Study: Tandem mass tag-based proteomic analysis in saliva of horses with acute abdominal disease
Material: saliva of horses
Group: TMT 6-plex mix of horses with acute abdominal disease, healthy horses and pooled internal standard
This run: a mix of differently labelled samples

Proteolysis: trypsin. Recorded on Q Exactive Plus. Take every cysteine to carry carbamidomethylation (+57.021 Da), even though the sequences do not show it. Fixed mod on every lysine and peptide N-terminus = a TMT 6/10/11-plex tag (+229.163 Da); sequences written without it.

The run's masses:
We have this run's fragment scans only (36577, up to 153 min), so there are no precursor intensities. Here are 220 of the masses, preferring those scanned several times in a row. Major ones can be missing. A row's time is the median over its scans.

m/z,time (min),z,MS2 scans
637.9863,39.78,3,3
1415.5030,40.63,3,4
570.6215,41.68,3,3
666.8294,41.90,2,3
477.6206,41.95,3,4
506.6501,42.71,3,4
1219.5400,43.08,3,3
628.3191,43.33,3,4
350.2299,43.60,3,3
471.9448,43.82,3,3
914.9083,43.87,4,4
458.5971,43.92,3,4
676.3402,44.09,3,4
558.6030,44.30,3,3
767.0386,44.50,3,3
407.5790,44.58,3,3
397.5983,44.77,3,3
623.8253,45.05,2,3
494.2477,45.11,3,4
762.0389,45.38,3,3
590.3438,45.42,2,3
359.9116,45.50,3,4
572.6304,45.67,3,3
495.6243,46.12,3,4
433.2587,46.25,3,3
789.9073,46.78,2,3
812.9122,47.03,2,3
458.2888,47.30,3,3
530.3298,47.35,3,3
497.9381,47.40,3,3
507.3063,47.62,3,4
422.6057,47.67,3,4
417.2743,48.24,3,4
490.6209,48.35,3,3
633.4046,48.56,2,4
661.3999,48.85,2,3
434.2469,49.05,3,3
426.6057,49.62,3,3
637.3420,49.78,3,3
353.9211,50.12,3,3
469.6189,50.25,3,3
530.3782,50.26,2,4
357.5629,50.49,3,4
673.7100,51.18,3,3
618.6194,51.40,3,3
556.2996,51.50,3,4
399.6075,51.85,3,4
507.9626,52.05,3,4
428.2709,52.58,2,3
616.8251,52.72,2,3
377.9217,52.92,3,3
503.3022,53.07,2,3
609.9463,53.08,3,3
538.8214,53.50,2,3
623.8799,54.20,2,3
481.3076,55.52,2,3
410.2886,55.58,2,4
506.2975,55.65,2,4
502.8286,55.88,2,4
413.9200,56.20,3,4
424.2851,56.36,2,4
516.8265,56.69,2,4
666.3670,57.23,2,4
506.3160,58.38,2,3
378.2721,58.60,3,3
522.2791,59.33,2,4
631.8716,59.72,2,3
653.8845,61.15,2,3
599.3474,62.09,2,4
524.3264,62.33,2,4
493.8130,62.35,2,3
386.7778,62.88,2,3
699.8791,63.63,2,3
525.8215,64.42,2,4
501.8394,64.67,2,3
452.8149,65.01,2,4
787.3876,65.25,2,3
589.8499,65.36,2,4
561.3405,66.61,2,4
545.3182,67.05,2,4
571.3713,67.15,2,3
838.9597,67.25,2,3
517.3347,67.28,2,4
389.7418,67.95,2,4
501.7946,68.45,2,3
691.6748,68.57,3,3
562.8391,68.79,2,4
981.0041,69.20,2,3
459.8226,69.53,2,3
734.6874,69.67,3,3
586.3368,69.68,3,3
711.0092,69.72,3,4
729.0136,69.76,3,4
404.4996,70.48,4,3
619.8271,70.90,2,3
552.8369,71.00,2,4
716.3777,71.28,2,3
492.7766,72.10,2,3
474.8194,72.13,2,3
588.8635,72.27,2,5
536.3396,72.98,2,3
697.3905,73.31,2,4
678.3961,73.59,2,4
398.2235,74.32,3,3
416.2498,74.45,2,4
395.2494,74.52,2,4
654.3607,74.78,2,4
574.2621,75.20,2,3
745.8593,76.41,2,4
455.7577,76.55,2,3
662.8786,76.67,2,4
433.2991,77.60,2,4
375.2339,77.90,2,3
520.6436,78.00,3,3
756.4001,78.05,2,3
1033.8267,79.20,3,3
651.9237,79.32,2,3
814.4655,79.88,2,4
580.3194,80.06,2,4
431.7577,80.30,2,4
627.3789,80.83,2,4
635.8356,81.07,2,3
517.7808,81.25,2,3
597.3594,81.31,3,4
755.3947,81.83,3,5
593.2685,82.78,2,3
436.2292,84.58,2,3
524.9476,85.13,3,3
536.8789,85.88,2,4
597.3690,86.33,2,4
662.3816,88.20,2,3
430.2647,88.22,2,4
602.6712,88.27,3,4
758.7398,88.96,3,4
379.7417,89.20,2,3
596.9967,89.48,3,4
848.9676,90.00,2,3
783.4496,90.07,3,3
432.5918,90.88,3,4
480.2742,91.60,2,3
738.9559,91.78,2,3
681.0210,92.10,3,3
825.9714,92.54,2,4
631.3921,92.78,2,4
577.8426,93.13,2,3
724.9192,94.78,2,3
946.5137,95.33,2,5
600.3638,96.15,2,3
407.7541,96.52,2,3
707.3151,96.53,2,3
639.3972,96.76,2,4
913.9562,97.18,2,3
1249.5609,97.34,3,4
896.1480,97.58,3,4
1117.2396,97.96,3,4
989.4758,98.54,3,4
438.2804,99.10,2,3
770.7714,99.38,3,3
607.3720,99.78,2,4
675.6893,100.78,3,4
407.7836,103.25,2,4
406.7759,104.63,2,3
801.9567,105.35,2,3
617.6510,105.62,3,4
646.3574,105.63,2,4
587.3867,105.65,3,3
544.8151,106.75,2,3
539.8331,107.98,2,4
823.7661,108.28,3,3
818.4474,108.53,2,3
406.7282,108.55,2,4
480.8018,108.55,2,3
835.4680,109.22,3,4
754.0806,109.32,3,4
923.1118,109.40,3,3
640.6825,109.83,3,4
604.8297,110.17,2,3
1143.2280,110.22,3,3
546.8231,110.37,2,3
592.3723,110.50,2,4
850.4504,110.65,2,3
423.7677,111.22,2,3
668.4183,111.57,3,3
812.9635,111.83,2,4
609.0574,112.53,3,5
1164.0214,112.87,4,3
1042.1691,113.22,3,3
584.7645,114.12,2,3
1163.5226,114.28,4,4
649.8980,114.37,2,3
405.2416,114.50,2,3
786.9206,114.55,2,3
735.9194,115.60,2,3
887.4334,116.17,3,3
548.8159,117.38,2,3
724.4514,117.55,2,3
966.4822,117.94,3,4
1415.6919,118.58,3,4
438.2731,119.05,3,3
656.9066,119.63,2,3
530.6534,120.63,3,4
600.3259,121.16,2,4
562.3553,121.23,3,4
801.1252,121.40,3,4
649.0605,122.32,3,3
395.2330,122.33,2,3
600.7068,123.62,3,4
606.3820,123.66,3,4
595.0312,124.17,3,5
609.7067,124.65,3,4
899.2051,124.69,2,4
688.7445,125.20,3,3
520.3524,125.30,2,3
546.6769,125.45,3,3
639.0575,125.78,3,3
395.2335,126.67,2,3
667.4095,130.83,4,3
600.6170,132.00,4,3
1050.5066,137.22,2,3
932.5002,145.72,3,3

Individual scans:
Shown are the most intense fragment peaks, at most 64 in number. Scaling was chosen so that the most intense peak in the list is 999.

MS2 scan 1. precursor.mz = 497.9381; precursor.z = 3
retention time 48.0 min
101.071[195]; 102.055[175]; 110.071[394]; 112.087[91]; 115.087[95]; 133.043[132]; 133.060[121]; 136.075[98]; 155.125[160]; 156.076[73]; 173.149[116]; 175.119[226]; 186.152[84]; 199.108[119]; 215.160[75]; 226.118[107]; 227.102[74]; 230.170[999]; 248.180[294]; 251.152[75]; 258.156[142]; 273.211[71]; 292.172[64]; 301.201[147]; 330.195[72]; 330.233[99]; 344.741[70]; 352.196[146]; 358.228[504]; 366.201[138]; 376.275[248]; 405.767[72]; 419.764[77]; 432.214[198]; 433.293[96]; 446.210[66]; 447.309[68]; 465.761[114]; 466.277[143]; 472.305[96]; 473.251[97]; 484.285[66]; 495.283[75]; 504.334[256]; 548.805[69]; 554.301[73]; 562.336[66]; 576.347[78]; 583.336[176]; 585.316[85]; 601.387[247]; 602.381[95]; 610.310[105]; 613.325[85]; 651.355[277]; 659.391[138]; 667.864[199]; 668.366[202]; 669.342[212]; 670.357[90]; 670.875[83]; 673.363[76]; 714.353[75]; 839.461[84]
Call: RDTECPGAK
Confidence: secure
Next best: none close
From: Peptidase inhibitor 3 (PI3, F6ZRN7)
Assigned peaks: 376.275 -> y(1), 447.309 -> y(2), 504.334 -> y(3), 601.387 -> y(4), 301.201 -> y(4)^2+, 251.152 -> b(2)^2+, 366.201 -> b(4)^2+, 446.210 -> b(5)^2+, 585.316 -> b(3)-NH3, 714.353 -> b(4)-NH3, 102.055 -> imm(E), 112.087 -> imm(R-NH3), 133.043 -> imm(C(cam)), 230.170 -> whole tag

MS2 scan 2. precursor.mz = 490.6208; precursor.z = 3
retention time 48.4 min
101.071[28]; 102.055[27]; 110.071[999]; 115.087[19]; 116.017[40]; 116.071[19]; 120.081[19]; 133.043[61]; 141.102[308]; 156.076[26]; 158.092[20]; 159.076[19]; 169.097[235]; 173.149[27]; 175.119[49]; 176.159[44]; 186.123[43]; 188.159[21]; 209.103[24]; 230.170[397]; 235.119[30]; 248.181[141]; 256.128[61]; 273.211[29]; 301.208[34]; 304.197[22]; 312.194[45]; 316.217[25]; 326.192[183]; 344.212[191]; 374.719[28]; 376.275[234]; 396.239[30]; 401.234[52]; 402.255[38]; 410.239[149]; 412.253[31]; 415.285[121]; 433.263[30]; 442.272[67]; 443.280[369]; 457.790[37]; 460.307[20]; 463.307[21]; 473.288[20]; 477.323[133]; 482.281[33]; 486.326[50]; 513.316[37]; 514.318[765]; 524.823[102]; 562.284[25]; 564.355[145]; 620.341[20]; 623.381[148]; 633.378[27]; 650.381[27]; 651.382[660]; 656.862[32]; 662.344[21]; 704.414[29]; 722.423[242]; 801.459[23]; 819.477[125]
Call: NVAHPASSTK
Confidence: secure
Next best: none close
From: a variant or close relative of Immunoglobulin heavy constant mu (IGHM, H9GZQ9)
Assigned peaks: 376.275 -> y(1), 477.323 -> y(2), 564.355 -> y(3), 722.423 -> y(5), 344.212 -> b(1), 443.280 -> b(2), 514.318 -> b(3), 651.382 -> b(4), 326.192 -> b(4)^2+, 374.719 -> b(5)^2+, 410.239 -> b(6)^2+, 633.378 -> y(4)-H2O, 704.414 -> y(5)-H2O, 801.459 -> b(6)-H2O, 401.234 -> b(6)-H2O^2+, 316.217 -> a(1), 415.285 -> a(2), 486.326 -> a(3), 623.381 -> a(4), 141.102 -> internal PA-CO, 159.076 -> internal AS, 169.097 -> internal PA, 209.103 -> internal AH, 235.119 -> internal HP, 256.128 -> internal PAS, 110.071 -> imm(H), 230.170 -> whole tag

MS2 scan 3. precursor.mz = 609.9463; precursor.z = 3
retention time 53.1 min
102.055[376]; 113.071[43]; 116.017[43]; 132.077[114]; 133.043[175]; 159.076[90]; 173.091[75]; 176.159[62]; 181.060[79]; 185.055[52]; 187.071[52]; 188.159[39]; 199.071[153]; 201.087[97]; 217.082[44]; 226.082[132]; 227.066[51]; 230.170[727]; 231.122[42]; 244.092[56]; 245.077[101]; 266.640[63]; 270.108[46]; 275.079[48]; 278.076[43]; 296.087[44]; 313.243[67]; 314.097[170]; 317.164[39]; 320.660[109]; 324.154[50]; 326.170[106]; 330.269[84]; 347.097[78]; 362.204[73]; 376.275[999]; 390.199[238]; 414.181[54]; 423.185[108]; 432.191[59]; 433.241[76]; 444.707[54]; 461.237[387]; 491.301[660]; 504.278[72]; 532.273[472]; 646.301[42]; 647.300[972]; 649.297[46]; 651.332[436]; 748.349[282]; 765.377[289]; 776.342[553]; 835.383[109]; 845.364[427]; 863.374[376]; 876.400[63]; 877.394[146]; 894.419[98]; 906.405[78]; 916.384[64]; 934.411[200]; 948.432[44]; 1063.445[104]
Call: CAADESAENCDK
Confidence: secure
Next best: none close
From: Albumin (ALB, P35747)
Assigned peaks: 376.275 -> y(1), 491.301 -> y(2), 651.332 -> y(3), 326.170 -> y(3)^2+, 765.377 -> y(4), 894.419 -> y(5), 390.199 -> b(1), 461.237 -> b(2), 532.273 -> b(3), 647.300 -> b(4), 776.342 -> b(5), 863.374 -> b(6), 934.411 -> b(7), 1063.445 -> b(8), 317.164 -> y(3)-H2O^2+, 748.349 -> y(4)-NH3, 876.400 -> y(5)-H2O, 877.394 -> y(5)-NH3, 948.432 -> y(6)-NH3, 845.364 -> b(6)-H2O, 362.204 -> a(1), 433.241 -> a(2), 504.278 -> a(3), 835.383 -> a(6), 159.076 -> internal SA, 173.091 -> internal AE-CO, 187.071 -> internal AD, 199.071 -> internal ES-H2O, 201.087 -> internal AE, 217.082 -> internal ES, 226.082 -> internal EN-H2O, 227.066 -> internal DE-H2O, 244.092 -> internal EN, 245.077 -> internal DE, 275.079 -> internal NC, 102.055 -> imm(E), 133.043 -> imm(C(cam)), 230.170 -> whole tag

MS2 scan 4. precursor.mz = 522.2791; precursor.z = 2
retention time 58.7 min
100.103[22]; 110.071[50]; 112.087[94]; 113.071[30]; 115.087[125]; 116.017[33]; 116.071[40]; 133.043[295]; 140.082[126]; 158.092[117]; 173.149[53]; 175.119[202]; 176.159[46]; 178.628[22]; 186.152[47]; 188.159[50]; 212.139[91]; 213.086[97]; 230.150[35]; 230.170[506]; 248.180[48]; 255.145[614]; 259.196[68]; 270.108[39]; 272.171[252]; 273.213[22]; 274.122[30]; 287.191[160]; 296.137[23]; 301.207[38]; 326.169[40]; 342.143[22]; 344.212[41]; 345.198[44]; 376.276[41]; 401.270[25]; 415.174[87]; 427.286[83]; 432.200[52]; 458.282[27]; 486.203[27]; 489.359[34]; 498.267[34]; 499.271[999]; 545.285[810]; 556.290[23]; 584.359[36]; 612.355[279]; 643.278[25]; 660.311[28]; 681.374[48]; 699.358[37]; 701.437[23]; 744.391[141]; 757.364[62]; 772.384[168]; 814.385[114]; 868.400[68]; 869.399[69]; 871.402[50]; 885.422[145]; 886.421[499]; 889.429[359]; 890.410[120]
Call: GPDLCPR
Confidence: secure
Next best: none close
From: VWFD domain-containing protein (A0A3Q2HF40)
Assigned peaks: 175.119 -> y(1), 272.171 -> y(2), 432.200 -> y(3), 545.285 -> y(4), 660.311 -> y(5), 757.364 -> y(6), 287.191 -> b(1), 499.271 -> b(3), 612.355 -> b(4), 772.384 -> b(5), 158.092 -> y(1)-NH3, 255.145 -> y(2)-NH3, 415.174 -> y(3)-NH3, 259.196 -> a(1), 584.359 -> a(4), 744.391 -> a(5), 213.086 -> internal PD, 274.122 -> internal LC, 326.169 -> internal PDL, 486.203 -> internal PDLC, 112.087 -> imm(R-NH3), 133.043 -> imm(C(cam)), 230.170 -> whole tag

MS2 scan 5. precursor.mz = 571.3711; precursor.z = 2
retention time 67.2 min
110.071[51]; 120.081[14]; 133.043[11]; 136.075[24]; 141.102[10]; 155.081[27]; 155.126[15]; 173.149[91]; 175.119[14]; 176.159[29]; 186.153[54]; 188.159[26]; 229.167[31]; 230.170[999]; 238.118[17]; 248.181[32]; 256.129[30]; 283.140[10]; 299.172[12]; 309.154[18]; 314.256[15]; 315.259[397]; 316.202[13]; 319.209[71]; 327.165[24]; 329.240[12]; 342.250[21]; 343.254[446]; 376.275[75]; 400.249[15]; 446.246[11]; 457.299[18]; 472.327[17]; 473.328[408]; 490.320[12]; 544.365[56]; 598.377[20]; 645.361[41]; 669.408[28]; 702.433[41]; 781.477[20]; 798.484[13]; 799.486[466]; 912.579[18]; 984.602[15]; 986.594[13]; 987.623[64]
Call: IPGTAPK
Confidence: probable
Next best: LPGTAPK (outside chance)
I/L variants: identical fragment masses.
From: Immmunoglobulin lambda light chain variable region (IGL, A0A0A1E470)
Assigned peaks, taking the likeliest candidate: 376.275 -> y(1), 473.328 -> y(2), 544.365 -> y(3), 702.433 -> y(5), 799.486 -> y(6), 400.249 -> y(6)^2+, 343.254 -> b(1), 598.377 -> b(4), 669.408 -> b(5), 781.477 -> y(6)-H2O, 315.259 -> a(1), 155.081 -> internal PG, 238.118 -> internal PGT-H2O, 256.129 -> internal PGT, 327.165 -> internal PGTA, 230.170 -> whole tag

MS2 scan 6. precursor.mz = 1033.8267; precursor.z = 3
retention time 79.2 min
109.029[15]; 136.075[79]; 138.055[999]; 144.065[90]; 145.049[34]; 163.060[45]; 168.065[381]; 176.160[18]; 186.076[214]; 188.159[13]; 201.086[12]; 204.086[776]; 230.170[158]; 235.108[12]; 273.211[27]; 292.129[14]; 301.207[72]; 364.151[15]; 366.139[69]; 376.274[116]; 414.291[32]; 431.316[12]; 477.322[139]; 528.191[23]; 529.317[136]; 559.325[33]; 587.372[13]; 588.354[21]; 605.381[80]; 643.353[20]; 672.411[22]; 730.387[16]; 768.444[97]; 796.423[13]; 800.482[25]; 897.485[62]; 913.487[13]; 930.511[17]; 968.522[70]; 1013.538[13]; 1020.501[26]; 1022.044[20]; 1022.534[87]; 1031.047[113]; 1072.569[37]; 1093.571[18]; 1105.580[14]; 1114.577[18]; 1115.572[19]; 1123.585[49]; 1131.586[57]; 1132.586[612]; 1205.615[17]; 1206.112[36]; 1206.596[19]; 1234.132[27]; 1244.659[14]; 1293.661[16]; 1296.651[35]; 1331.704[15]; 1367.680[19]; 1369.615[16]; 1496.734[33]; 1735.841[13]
Call: ALDN[Glycan:HexNAc2Hex3Fuc1]SSLYAEYQTK
Confidence: probable
Next best: none close
From: Major allergen Equ c 1 (Q95182)
Assigned peaks: 376.274 -> y(1), 477.322 -> y(2), 605.381 -> y(3), 768.444 -> y(4), 897.485 -> y(5), 968.522 -> y(6), 1131.586 -> y(7), 1244.659 -> y(8), 1331.704 -> y(9), 301.207 -> b(1), 414.291 -> b(2), 529.317 -> b(3), 730.387 -> b(5), 930.511 -> b(7), 1093.571 -> b(8), 1293.661 -> b(10), 587.372 -> y(3)-H2O, 588.354 -> y(3)-NH3, 913.487 -> b(7)-NH3, 273.211 -> a(1), 138.055 -> oxonium HexNAc fragment, 144.065 -> oxonium HexNAc fragment, 168.065 -> oxonium HexNAc-2H2O, 186.076 -> oxonium HexNAc-H2O, 204.086 -> oxonium HexNAc, 366.139 -> oxonium HexHexNAc, 528.191 -> oxonium Hex2HexNAc, 1031.047 -> Y0^2+, 1132.586 -> Y1^2+, 1205.615 -> Y1+Fuc^2+, 1234.132 -> Y2^2+, 201.086 -> internal AE, 235.108 -> internal YA, 292.129 -> internal YQ, 364.151 -> internal YAE, 136.075 -> imm(Y), 230.170 -> whole tag, 1206.112 -> Y1+Fuc^2+ iso1

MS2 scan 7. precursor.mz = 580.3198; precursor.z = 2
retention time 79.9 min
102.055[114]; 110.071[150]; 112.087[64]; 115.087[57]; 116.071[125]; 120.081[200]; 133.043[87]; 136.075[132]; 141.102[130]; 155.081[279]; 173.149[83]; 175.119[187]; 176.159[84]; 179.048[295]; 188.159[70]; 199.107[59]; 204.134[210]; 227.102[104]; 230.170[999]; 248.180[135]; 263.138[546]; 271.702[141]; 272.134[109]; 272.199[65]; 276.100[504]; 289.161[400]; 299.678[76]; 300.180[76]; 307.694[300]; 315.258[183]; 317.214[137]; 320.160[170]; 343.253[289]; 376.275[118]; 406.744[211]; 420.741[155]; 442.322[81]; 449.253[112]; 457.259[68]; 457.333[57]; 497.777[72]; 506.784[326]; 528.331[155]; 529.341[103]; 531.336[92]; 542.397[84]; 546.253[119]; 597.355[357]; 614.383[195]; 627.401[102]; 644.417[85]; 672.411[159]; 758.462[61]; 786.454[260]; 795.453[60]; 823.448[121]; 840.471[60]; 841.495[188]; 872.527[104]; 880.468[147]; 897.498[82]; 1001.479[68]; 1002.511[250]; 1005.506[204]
Call: LRDPEGPF
Confidence: probable
Next best: none close
From: Fc gamma binding protein (FCGBP, A0A3Q2I7S8)
Assigned peaks: 263.138 -> y(2), 320.160 -> y(3), 546.253 -> y(5), 343.253 -> b(1), 614.383 -> b(3), 840.471 -> b(5), 420.741 -> b(5)^2+, 897.498 -> b(6), 449.253 -> b(6)^2+, 497.777 -> b(7)^2+, 597.355 -> b(3)-NH3, 823.448 -> b(5)-NH3, 880.468 -> b(6)-NH3, 315.258 -> a(1), 102.055 -> imm(E), 112.087 -> imm(R-NH3), 120.081 -> imm(F), 230.170 -> whole tag

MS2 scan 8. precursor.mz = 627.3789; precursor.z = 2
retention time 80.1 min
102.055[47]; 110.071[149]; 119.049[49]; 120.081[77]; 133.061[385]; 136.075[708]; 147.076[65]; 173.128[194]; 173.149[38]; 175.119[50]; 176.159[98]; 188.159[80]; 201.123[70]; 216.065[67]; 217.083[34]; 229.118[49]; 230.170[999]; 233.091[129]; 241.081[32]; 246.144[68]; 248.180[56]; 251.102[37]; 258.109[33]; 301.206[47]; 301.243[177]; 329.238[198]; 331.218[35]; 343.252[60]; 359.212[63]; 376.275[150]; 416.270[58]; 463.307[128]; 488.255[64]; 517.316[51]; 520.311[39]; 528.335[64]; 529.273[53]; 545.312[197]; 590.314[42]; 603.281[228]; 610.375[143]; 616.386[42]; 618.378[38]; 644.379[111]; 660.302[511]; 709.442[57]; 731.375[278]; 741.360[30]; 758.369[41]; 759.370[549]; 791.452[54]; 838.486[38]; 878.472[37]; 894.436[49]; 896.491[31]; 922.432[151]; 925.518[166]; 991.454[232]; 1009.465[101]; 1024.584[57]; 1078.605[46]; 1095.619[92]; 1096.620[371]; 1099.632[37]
Call: VSEVFSK
Confidence: secure
Next best: none close
From: Mucin 5AC, oligomeric mucus/gel-forming (A0A9L0SP35)
Assigned peaks: 376.275 -> y(1), 463.307 -> y(2), 610.375 -> y(3), 709.442 -> y(4), 838.486 -> y(5), 925.518 -> y(6), 329.238 -> b(1), 416.270 -> b(2), 545.312 -> b(3), 644.379 -> b(4), 791.452 -> b(5), 878.472 -> b(6), 301.243 -> a(1), 517.316 -> a(3), 616.386 -> a(4), 618.378 -> prec-H2O^2+, 102.055 -> imm(E), 120.081 -> imm(F), 230.170 -> whole tag

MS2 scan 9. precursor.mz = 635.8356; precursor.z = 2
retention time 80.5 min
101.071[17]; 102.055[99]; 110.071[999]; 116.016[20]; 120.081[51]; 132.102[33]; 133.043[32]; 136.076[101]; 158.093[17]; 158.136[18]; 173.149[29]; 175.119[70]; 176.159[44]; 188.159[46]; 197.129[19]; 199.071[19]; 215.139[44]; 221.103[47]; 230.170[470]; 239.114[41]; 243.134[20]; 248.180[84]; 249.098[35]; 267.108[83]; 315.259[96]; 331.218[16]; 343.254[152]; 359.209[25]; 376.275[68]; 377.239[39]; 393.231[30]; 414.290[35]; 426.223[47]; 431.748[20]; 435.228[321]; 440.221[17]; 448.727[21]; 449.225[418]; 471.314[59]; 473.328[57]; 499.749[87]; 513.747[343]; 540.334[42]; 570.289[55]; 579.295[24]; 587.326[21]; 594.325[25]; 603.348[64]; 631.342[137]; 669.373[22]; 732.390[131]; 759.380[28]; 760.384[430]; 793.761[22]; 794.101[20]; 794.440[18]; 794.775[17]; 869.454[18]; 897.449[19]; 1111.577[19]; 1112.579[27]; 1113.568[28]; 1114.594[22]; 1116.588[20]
Call: IAGCEHELL
Confidence: secure
Next best: none close
From: Cysteine-rich secretory protein 3 (CRISP3, O19010)
Assigned peaks: 132.102 -> y(1), 343.254 -> b(1), 414.290 -> b(2), 471.314 -> b(3), 631.342 -> b(4), 760.384 -> b(5), 897.449 -> b(6), 449.225 -> b(6)^2+, 513.747 -> b(7)^2+, 570.289 -> b(8)^2+, 440.221 -> b(6)-H2O^2+, 315.259 -> a(1), 603.348 -> a(4), 732.390 -> a(5), 869.454 -> a(6), 215.139 -> internal EL-CO, 239.114 -> internal EH-CO, 243.134 -> internal EL, 249.098 -> internal EH-H2O, 267.108 -> internal EH, 102.055 -> imm(E), 110.071 -> imm(H), 133.043 -> imm(C(cam)), 230.170 -> whole tag

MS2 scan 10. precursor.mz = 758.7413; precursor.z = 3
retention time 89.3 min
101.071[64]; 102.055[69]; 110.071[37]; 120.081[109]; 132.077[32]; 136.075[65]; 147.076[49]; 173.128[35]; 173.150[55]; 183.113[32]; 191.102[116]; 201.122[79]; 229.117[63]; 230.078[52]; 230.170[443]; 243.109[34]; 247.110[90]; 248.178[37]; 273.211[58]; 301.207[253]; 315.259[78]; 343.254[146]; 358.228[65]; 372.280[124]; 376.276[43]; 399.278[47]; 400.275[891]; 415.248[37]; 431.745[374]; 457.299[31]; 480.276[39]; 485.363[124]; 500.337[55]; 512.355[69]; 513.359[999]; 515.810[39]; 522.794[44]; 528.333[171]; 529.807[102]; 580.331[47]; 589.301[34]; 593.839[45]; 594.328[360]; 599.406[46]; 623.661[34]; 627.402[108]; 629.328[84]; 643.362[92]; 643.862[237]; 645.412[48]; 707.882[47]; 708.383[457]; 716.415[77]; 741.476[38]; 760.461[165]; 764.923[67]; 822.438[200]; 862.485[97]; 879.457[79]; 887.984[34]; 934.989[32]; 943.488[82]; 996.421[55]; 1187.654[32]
Call: KCDPVEVELDNQVVTA
Confidence: secure
Next best: none close
From: Joining chain of multimeric IgA and IgM (A0A9L0RV55)
Assigned peaks: 191.102 -> y(2), 862.485 -> b(3), 431.745 -> b(3)^2+, 480.276 -> b(4)^2+, 529.807 -> b(5)^2+, 1187.654 -> b(6), 594.328 -> b(6)^2+, 643.862 -> b(7)^2+, 708.383 -> b(8)^2+, 764.923 -> b(9)^2+, 822.438 -> b(10)^2+, 879.457 -> b(11)^2+, 943.488 -> b(12)^2+, 101.071 -> imm(Q), 102.055 -> imm(E), 230.170 -> whole tag

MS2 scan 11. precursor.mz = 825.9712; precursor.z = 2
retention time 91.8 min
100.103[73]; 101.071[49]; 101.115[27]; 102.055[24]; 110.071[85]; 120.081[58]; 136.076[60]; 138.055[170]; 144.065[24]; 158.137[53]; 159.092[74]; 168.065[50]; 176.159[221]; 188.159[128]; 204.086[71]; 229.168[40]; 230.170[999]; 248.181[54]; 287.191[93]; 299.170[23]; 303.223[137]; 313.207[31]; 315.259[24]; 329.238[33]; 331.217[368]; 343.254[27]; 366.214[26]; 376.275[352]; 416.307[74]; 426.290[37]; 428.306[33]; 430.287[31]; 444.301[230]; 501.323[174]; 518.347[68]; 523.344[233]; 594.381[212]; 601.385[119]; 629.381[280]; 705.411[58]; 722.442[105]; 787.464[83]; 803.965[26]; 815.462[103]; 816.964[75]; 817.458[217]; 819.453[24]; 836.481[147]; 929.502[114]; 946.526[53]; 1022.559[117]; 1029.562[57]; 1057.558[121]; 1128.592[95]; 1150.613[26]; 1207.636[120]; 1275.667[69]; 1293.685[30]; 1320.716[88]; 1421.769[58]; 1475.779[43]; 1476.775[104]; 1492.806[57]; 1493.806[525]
Call: TLGQWNQAFK
Confidence: secure
Next best: none close
From: Polymeric immunoglobulin receptor (PIGR, A0A9L0T780)
Assigned peaks: 376.275 -> y(1), 523.344 -> y(2), 594.381 -> y(3), 722.442 -> y(4), 836.481 -> y(5), 1022.559 -> y(6), 1150.613 -> y(7), 1207.636 -> y(8), 1320.716 -> y(9), 331.217 -> b(1), 444.301 -> b(2), 501.323 -> b(3), 629.381 -> b(4), 815.462 -> b(5), 929.502 -> b(6), 1057.558 -> b(7), 1128.592 -> b(8), 1275.667 -> b(9), 705.411 -> y(4)-NH3, 819.453 -> y(5)-NH3, 426.290 -> b(2)-H2O, 303.223 -> a(1), 416.307 -> a(2), 601.385 -> a(4), 787.464 -> a(5), 1029.562 -> a(7), 816.964 -> prec-H2O^2+, 817.458 -> prec-NH3^2+, 299.170 -> internal LGQ, 101.071 -> imm(Q), 120.081 -> imm(F), 159.092 -> imm(W), 230.170 -> whole tag

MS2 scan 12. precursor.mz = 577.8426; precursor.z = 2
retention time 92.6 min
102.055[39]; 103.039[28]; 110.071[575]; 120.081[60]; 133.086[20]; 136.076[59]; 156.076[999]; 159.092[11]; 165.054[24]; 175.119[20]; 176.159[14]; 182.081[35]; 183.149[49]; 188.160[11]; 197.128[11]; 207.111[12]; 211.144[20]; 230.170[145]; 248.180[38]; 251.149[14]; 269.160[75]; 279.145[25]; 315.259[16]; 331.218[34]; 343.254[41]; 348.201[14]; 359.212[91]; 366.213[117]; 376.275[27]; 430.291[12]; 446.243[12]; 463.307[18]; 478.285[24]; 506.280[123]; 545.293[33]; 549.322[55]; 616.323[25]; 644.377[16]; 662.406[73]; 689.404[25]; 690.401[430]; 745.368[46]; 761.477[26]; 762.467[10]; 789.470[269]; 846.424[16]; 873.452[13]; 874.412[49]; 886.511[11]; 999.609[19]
Call: EFAIVPLH
Confidence: secure
Next best: none close
From: Deoxyribonuclease-1 (DNASE1, Q4AEE3)
Assigned peaks: 156.076 -> y(1), 269.160 -> y(2), 366.213 -> y(3), 359.212 -> b(1), 506.280 -> b(2), 690.401 -> b(4), 789.470 -> b(5), 999.609 -> b(7), 251.149 -> y(2)-H2O, 348.201 -> y(3)-H2O, 331.218 -> a(1), 478.285 -> a(2), 549.322 -> a(3), 662.406 -> a(4), 761.477 -> a(5), 183.149 -> internal PL-CO, 197.128 -> internal VP, 211.144 -> internal PL, 102.055 -> imm(E), 110.071 -> imm(H), 120.081 -> imm(F), 230.170 -> whole tag

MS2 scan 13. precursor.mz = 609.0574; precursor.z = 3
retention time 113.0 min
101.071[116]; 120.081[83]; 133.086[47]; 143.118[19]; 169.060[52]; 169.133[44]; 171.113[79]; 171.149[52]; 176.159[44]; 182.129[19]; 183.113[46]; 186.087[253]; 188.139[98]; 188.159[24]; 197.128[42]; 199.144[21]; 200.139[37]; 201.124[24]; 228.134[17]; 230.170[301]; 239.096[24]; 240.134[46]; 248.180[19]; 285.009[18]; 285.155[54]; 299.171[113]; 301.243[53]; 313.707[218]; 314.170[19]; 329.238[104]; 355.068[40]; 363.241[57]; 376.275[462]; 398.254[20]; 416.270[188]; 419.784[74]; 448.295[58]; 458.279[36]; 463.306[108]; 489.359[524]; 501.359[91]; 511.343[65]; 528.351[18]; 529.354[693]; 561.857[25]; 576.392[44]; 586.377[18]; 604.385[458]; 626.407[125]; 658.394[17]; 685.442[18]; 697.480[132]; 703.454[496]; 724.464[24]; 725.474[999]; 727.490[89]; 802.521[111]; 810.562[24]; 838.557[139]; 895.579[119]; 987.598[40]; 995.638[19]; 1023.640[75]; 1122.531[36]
Call: VSLPVIGQVVDLK
Confidence: secure
Next best: none close
From: Parotid secretory protein (Q0PMN3)
Assigned peaks: 376.275 -> y(1), 489.359 -> y(2), 604.385 -> y(3), 703.454 -> y(4), 802.521 -> y(5), 987.598 -> y(7), 329.238 -> b(1), 416.270 -> b(2), 529.354 -> b(3), 626.407 -> b(4), 725.474 -> b(5), 838.557 -> b(6), 895.579 -> b(7), 1023.640 -> b(8), 586.377 -> y(3)-H2O, 685.442 -> y(4)-H2O, 511.343 -> b(3)-H2O, 301.243 -> a(1), 501.359 -> a(3), 697.480 -> a(5), 810.562 -> a(6), 995.638 -> a(8), 143.118 -> internal IG-CO, 169.133 -> internal PV-CO, 171.113 -> internal IG, 171.149 -> internal VV-CO, 183.113 -> internal SL-H2O, 186.087 -> internal GQ, 197.128 -> internal PV, 199.144 -> internal VV, 200.139 -> internal QV-CO, 201.124 -> internal SL, 228.134 -> internal QV, 285.155 -> internal GQV, 299.171 -> internal IGQ, 314.170 -> internal VVD, 101.071 -> imm(Q), 230.170 -> whole tag

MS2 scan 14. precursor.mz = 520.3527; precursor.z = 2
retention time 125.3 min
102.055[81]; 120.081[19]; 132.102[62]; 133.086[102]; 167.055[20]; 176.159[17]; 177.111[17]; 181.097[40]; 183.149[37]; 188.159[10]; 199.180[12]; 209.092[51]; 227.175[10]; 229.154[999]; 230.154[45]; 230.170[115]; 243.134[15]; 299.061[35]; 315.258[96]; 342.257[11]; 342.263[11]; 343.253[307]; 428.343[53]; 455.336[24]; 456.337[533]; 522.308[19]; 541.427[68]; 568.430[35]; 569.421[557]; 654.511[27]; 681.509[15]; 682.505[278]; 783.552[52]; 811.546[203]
Call: LLILEPL
Confidence: secure
Next best: none close
From: Lipid-binding serum glycoprotein N-terminal domain-containing protein (LOC111769984, A0A9L0SGN5) (or a close relative)
Assigned peaks: 132.102 -> y(1), 229.154 -> y(2), 343.253 -> b(1), 456.337 -> b(2), 569.421 -> b(3), 682.505 -> b(4), 811.546 -> b(5), 315.258 -> a(1), 428.343 -> a(2), 541.427 -> a(3), 654.511 -> a(4), 783.552 -> a(5), 199.180 -> internal LI-CO, 227.175 -> internal LI, 243.134 -> internal LE, 102.055 -> imm(E), 230.170 -> whole tag

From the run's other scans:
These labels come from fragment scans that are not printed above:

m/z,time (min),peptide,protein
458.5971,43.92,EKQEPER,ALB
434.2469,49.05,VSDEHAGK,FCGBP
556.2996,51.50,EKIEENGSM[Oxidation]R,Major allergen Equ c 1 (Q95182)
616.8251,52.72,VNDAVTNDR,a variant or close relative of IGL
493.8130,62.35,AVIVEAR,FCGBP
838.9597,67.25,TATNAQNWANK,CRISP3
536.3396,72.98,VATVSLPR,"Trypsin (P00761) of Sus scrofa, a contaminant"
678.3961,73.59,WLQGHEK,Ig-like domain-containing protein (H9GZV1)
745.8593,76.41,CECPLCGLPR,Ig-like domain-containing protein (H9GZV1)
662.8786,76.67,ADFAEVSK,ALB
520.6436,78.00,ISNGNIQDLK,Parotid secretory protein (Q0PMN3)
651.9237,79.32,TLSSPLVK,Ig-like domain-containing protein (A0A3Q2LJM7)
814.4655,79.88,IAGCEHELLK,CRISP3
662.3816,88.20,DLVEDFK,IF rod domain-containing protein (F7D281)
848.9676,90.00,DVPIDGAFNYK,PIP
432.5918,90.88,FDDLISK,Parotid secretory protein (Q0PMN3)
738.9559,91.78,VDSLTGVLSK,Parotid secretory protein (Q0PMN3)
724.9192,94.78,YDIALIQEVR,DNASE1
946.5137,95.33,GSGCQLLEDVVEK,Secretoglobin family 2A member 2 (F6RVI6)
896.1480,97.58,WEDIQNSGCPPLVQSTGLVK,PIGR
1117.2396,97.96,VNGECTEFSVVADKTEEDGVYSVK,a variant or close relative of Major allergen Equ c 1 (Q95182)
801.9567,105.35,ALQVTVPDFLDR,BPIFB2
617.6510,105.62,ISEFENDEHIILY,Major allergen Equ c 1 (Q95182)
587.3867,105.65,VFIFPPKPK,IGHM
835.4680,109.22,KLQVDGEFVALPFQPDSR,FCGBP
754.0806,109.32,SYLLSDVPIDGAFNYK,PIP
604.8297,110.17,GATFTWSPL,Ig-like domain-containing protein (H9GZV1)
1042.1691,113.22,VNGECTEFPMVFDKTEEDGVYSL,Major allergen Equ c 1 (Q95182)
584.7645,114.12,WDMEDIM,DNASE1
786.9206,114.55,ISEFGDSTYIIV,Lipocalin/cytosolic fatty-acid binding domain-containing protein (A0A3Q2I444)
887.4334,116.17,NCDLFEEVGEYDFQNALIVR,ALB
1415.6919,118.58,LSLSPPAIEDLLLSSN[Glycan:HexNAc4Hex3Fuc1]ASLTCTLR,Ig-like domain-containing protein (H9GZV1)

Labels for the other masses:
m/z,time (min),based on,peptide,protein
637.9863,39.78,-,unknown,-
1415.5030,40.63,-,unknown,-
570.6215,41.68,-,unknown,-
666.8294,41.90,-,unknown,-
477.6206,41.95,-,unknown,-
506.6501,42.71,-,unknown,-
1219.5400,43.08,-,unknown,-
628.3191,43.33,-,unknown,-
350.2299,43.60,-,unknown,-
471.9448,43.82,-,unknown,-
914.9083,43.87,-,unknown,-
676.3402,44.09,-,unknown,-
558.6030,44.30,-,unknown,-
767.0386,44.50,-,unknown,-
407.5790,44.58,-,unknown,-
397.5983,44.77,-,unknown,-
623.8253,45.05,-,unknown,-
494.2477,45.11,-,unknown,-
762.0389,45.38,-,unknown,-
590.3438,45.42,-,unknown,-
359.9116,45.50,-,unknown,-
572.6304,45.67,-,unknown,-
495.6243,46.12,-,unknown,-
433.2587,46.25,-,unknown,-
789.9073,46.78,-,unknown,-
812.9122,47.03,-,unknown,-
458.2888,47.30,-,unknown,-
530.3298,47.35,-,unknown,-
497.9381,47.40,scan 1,RDTECPGAK,PI3
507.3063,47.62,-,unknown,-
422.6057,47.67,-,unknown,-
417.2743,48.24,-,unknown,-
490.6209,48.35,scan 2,NVAHPASSTK,a variant or close relative of IGHM
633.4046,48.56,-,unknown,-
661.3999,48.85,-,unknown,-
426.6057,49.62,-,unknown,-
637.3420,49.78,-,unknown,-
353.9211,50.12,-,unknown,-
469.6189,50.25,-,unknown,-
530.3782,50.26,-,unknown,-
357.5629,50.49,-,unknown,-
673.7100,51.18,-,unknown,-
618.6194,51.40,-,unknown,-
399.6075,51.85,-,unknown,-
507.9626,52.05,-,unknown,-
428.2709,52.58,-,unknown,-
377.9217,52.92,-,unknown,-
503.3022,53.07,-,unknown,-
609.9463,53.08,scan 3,CAADESAENCDK,ALB
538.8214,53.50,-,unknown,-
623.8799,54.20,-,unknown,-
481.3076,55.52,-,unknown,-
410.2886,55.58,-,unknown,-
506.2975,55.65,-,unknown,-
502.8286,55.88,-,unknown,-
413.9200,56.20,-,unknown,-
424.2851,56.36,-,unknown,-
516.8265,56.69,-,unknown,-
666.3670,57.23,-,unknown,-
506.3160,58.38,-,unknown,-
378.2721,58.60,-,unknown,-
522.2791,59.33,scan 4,GPDLCPR,VWFD domain-containing protein (A0A3Q2HF40)
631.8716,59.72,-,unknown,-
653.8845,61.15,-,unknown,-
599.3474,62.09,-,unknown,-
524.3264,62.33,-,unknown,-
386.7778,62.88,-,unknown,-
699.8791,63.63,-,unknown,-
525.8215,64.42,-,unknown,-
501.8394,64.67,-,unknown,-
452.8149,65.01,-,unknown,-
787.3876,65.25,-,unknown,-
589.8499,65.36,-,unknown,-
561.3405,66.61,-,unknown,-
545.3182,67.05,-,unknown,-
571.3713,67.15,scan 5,IPGTAPK,IGL
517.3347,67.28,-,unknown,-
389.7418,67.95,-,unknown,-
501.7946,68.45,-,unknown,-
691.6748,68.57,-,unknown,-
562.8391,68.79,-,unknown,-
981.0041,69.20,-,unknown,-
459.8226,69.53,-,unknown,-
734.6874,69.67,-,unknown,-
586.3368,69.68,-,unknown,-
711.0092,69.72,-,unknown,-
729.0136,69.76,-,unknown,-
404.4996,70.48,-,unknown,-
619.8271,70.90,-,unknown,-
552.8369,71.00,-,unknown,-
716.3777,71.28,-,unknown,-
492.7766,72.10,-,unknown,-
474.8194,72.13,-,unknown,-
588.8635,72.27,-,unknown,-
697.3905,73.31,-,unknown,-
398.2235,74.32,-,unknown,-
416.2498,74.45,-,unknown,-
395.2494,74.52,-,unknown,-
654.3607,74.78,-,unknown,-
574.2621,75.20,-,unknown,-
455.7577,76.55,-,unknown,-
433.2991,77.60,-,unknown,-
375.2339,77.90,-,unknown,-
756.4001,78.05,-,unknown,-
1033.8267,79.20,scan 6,ALDN[Glycan:HexNAc2Hex3Fuc1]SSLYAEYQTK,Major allergen Equ c 1 (Q95182)
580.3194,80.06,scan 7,LRDPEGPF,FCGBP
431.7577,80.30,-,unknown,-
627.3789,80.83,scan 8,VSEVFSK,"Mucin 5AC, oligomeric mucus/gel-forming (A0A9L0SP35)"
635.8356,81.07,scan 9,IAGCEHELL,CRISP3
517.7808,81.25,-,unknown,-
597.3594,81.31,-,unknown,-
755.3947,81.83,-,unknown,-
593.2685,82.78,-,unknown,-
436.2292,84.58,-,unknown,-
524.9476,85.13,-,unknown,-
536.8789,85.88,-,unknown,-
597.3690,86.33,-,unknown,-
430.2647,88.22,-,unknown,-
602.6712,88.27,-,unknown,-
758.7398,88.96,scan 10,KCDPVEVELDNQVVTA,Joining chain of multimeric IgA and IgM (A0A9L0RV55)
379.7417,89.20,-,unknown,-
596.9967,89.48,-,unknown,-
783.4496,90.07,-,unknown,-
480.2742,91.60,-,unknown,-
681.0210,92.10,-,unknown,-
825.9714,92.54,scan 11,TLGQWNQAFK,PIGR
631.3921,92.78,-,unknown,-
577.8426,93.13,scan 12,EFAIVPLH,DNASE1
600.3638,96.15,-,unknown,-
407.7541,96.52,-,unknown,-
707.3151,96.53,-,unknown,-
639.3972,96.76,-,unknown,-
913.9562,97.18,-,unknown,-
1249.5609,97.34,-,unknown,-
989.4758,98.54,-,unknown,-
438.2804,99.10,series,"likely an ethoxylated polymer, one of a series 44.026 Da apart in neutral mass",-
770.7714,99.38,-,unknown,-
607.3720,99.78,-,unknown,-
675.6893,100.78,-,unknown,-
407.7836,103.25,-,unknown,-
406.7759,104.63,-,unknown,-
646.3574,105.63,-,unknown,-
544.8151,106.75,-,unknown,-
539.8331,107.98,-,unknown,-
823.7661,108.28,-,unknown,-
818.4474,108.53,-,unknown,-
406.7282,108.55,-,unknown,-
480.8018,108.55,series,"likely an ethoxylated polymer, one of a series 44.026 Da apart in neutral mass",-
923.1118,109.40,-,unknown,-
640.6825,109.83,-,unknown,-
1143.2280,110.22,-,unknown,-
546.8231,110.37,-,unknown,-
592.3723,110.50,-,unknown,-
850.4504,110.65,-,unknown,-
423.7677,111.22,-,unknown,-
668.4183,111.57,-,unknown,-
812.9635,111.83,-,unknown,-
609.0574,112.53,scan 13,VSLPVIGQVVDLK,Parotid secretory protein (Q0PMN3)
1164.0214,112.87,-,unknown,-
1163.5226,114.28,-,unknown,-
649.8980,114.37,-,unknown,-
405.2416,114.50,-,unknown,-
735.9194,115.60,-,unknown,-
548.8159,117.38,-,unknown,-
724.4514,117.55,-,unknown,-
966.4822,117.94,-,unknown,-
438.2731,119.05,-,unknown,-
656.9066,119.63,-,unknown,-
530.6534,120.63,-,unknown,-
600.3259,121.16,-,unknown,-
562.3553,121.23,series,"likely an ethoxylated polymer, one of a series 44.026 Da apart in neutral mass",-
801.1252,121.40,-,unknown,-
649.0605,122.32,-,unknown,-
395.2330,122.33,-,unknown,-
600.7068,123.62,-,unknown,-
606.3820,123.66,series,"likely an ethoxylated polymer, one of a series 44.026 Da apart in neutral mass",-
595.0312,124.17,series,"likely an ethoxylated polymer, one of a series 44.026 Da apart in neutral mass",-
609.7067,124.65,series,"likely an ethoxylated polymer, one of a series 44.026 Da apart in neutral mass",-
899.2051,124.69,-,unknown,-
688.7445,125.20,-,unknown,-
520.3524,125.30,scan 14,LLILEPL,Lipid-binding serum glycoprotein N-terminal domain-containing protein (A0A9L0SGN5) (or a close relative)
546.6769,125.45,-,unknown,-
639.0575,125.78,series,"likely an ethoxylated polymer, one of a series 44.026 Da apart in neutral mass",-
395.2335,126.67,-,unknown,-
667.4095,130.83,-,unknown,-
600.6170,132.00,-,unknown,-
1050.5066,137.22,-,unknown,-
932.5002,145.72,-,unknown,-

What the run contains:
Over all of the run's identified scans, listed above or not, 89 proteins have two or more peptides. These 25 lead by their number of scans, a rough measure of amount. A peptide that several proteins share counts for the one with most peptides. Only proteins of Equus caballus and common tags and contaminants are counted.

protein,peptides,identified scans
Parotid secretory protein (Q0PMN3),128,926
Major allergen Equ c 1 (Q95182),97,560
"Albumin (ALB, P35747)",117,360
"Polymeric immunoglobulin receptor (PIGR, A0A9L0T780)",100,316
"Fc gamma binding protein (FCGBP, A0A3Q2I7S8)",127,248
Ig-like domain-containing protein (H9GZV1),56,243
"Prolactin-inducible protein homolog (PIP, F6V6R7)",34,122
"Cysteine-rich secretory protein 3 (CRISP3, O19010)",31,119
"Immmunoglobulin lambda light chain variable region (IGL, A0A0A1E470)",37,105
Lipocalin/cytosolic fatty-acid binding domain-containing protein (A0A3Q2I444),32,94
VWFD domain-containing protein (A0A3Q2HF40),44,86
"Mucin 5AC, oligomeric mucus/gel-forming (A0A9L0SP35)",43,82
"Deoxyribonuclease-1 (DNASE1, Q4AEE3)",28,82
Joining chain of multimeric IgA and IgM (A0A9L0RV55),28,77
"Immunoglobulin heavy constant mu (IGHM, H9GZQ9)",27,73
"Lipid-binding serum glycoprotein N-terminal domain-containing protein (LOC111769984, A0A9L0SGN5)",21,65
Secretoglobin family 2A member 2 (F6RVI6),17,59
"Calcium-activated chloride channel regulator 1 (CLCA1, Q2TU62)",26,49
"Secretoglobin family 1A member 1 (LOC102150542, A0A3Q2HLK8)",9,44
"Alpha-2-macroglobulin like 1 (A2ML1, F6YA47)",24,42
"Trypsin (P00761, Sus scrofa), a common contaminant",13,39
VWFD domain-containing protein (F6WJD5),24,38
IF rod domain-containing protein (F7D281),18,38
"Lipocalin/cytosolic fatty-acid binding domain-containing protein (LOC106781327, A0A9L0T441)",16,31
"Zinc-alpha-2-glycoprotein (AZGP1, A0A3Q2I8Y6)",14,30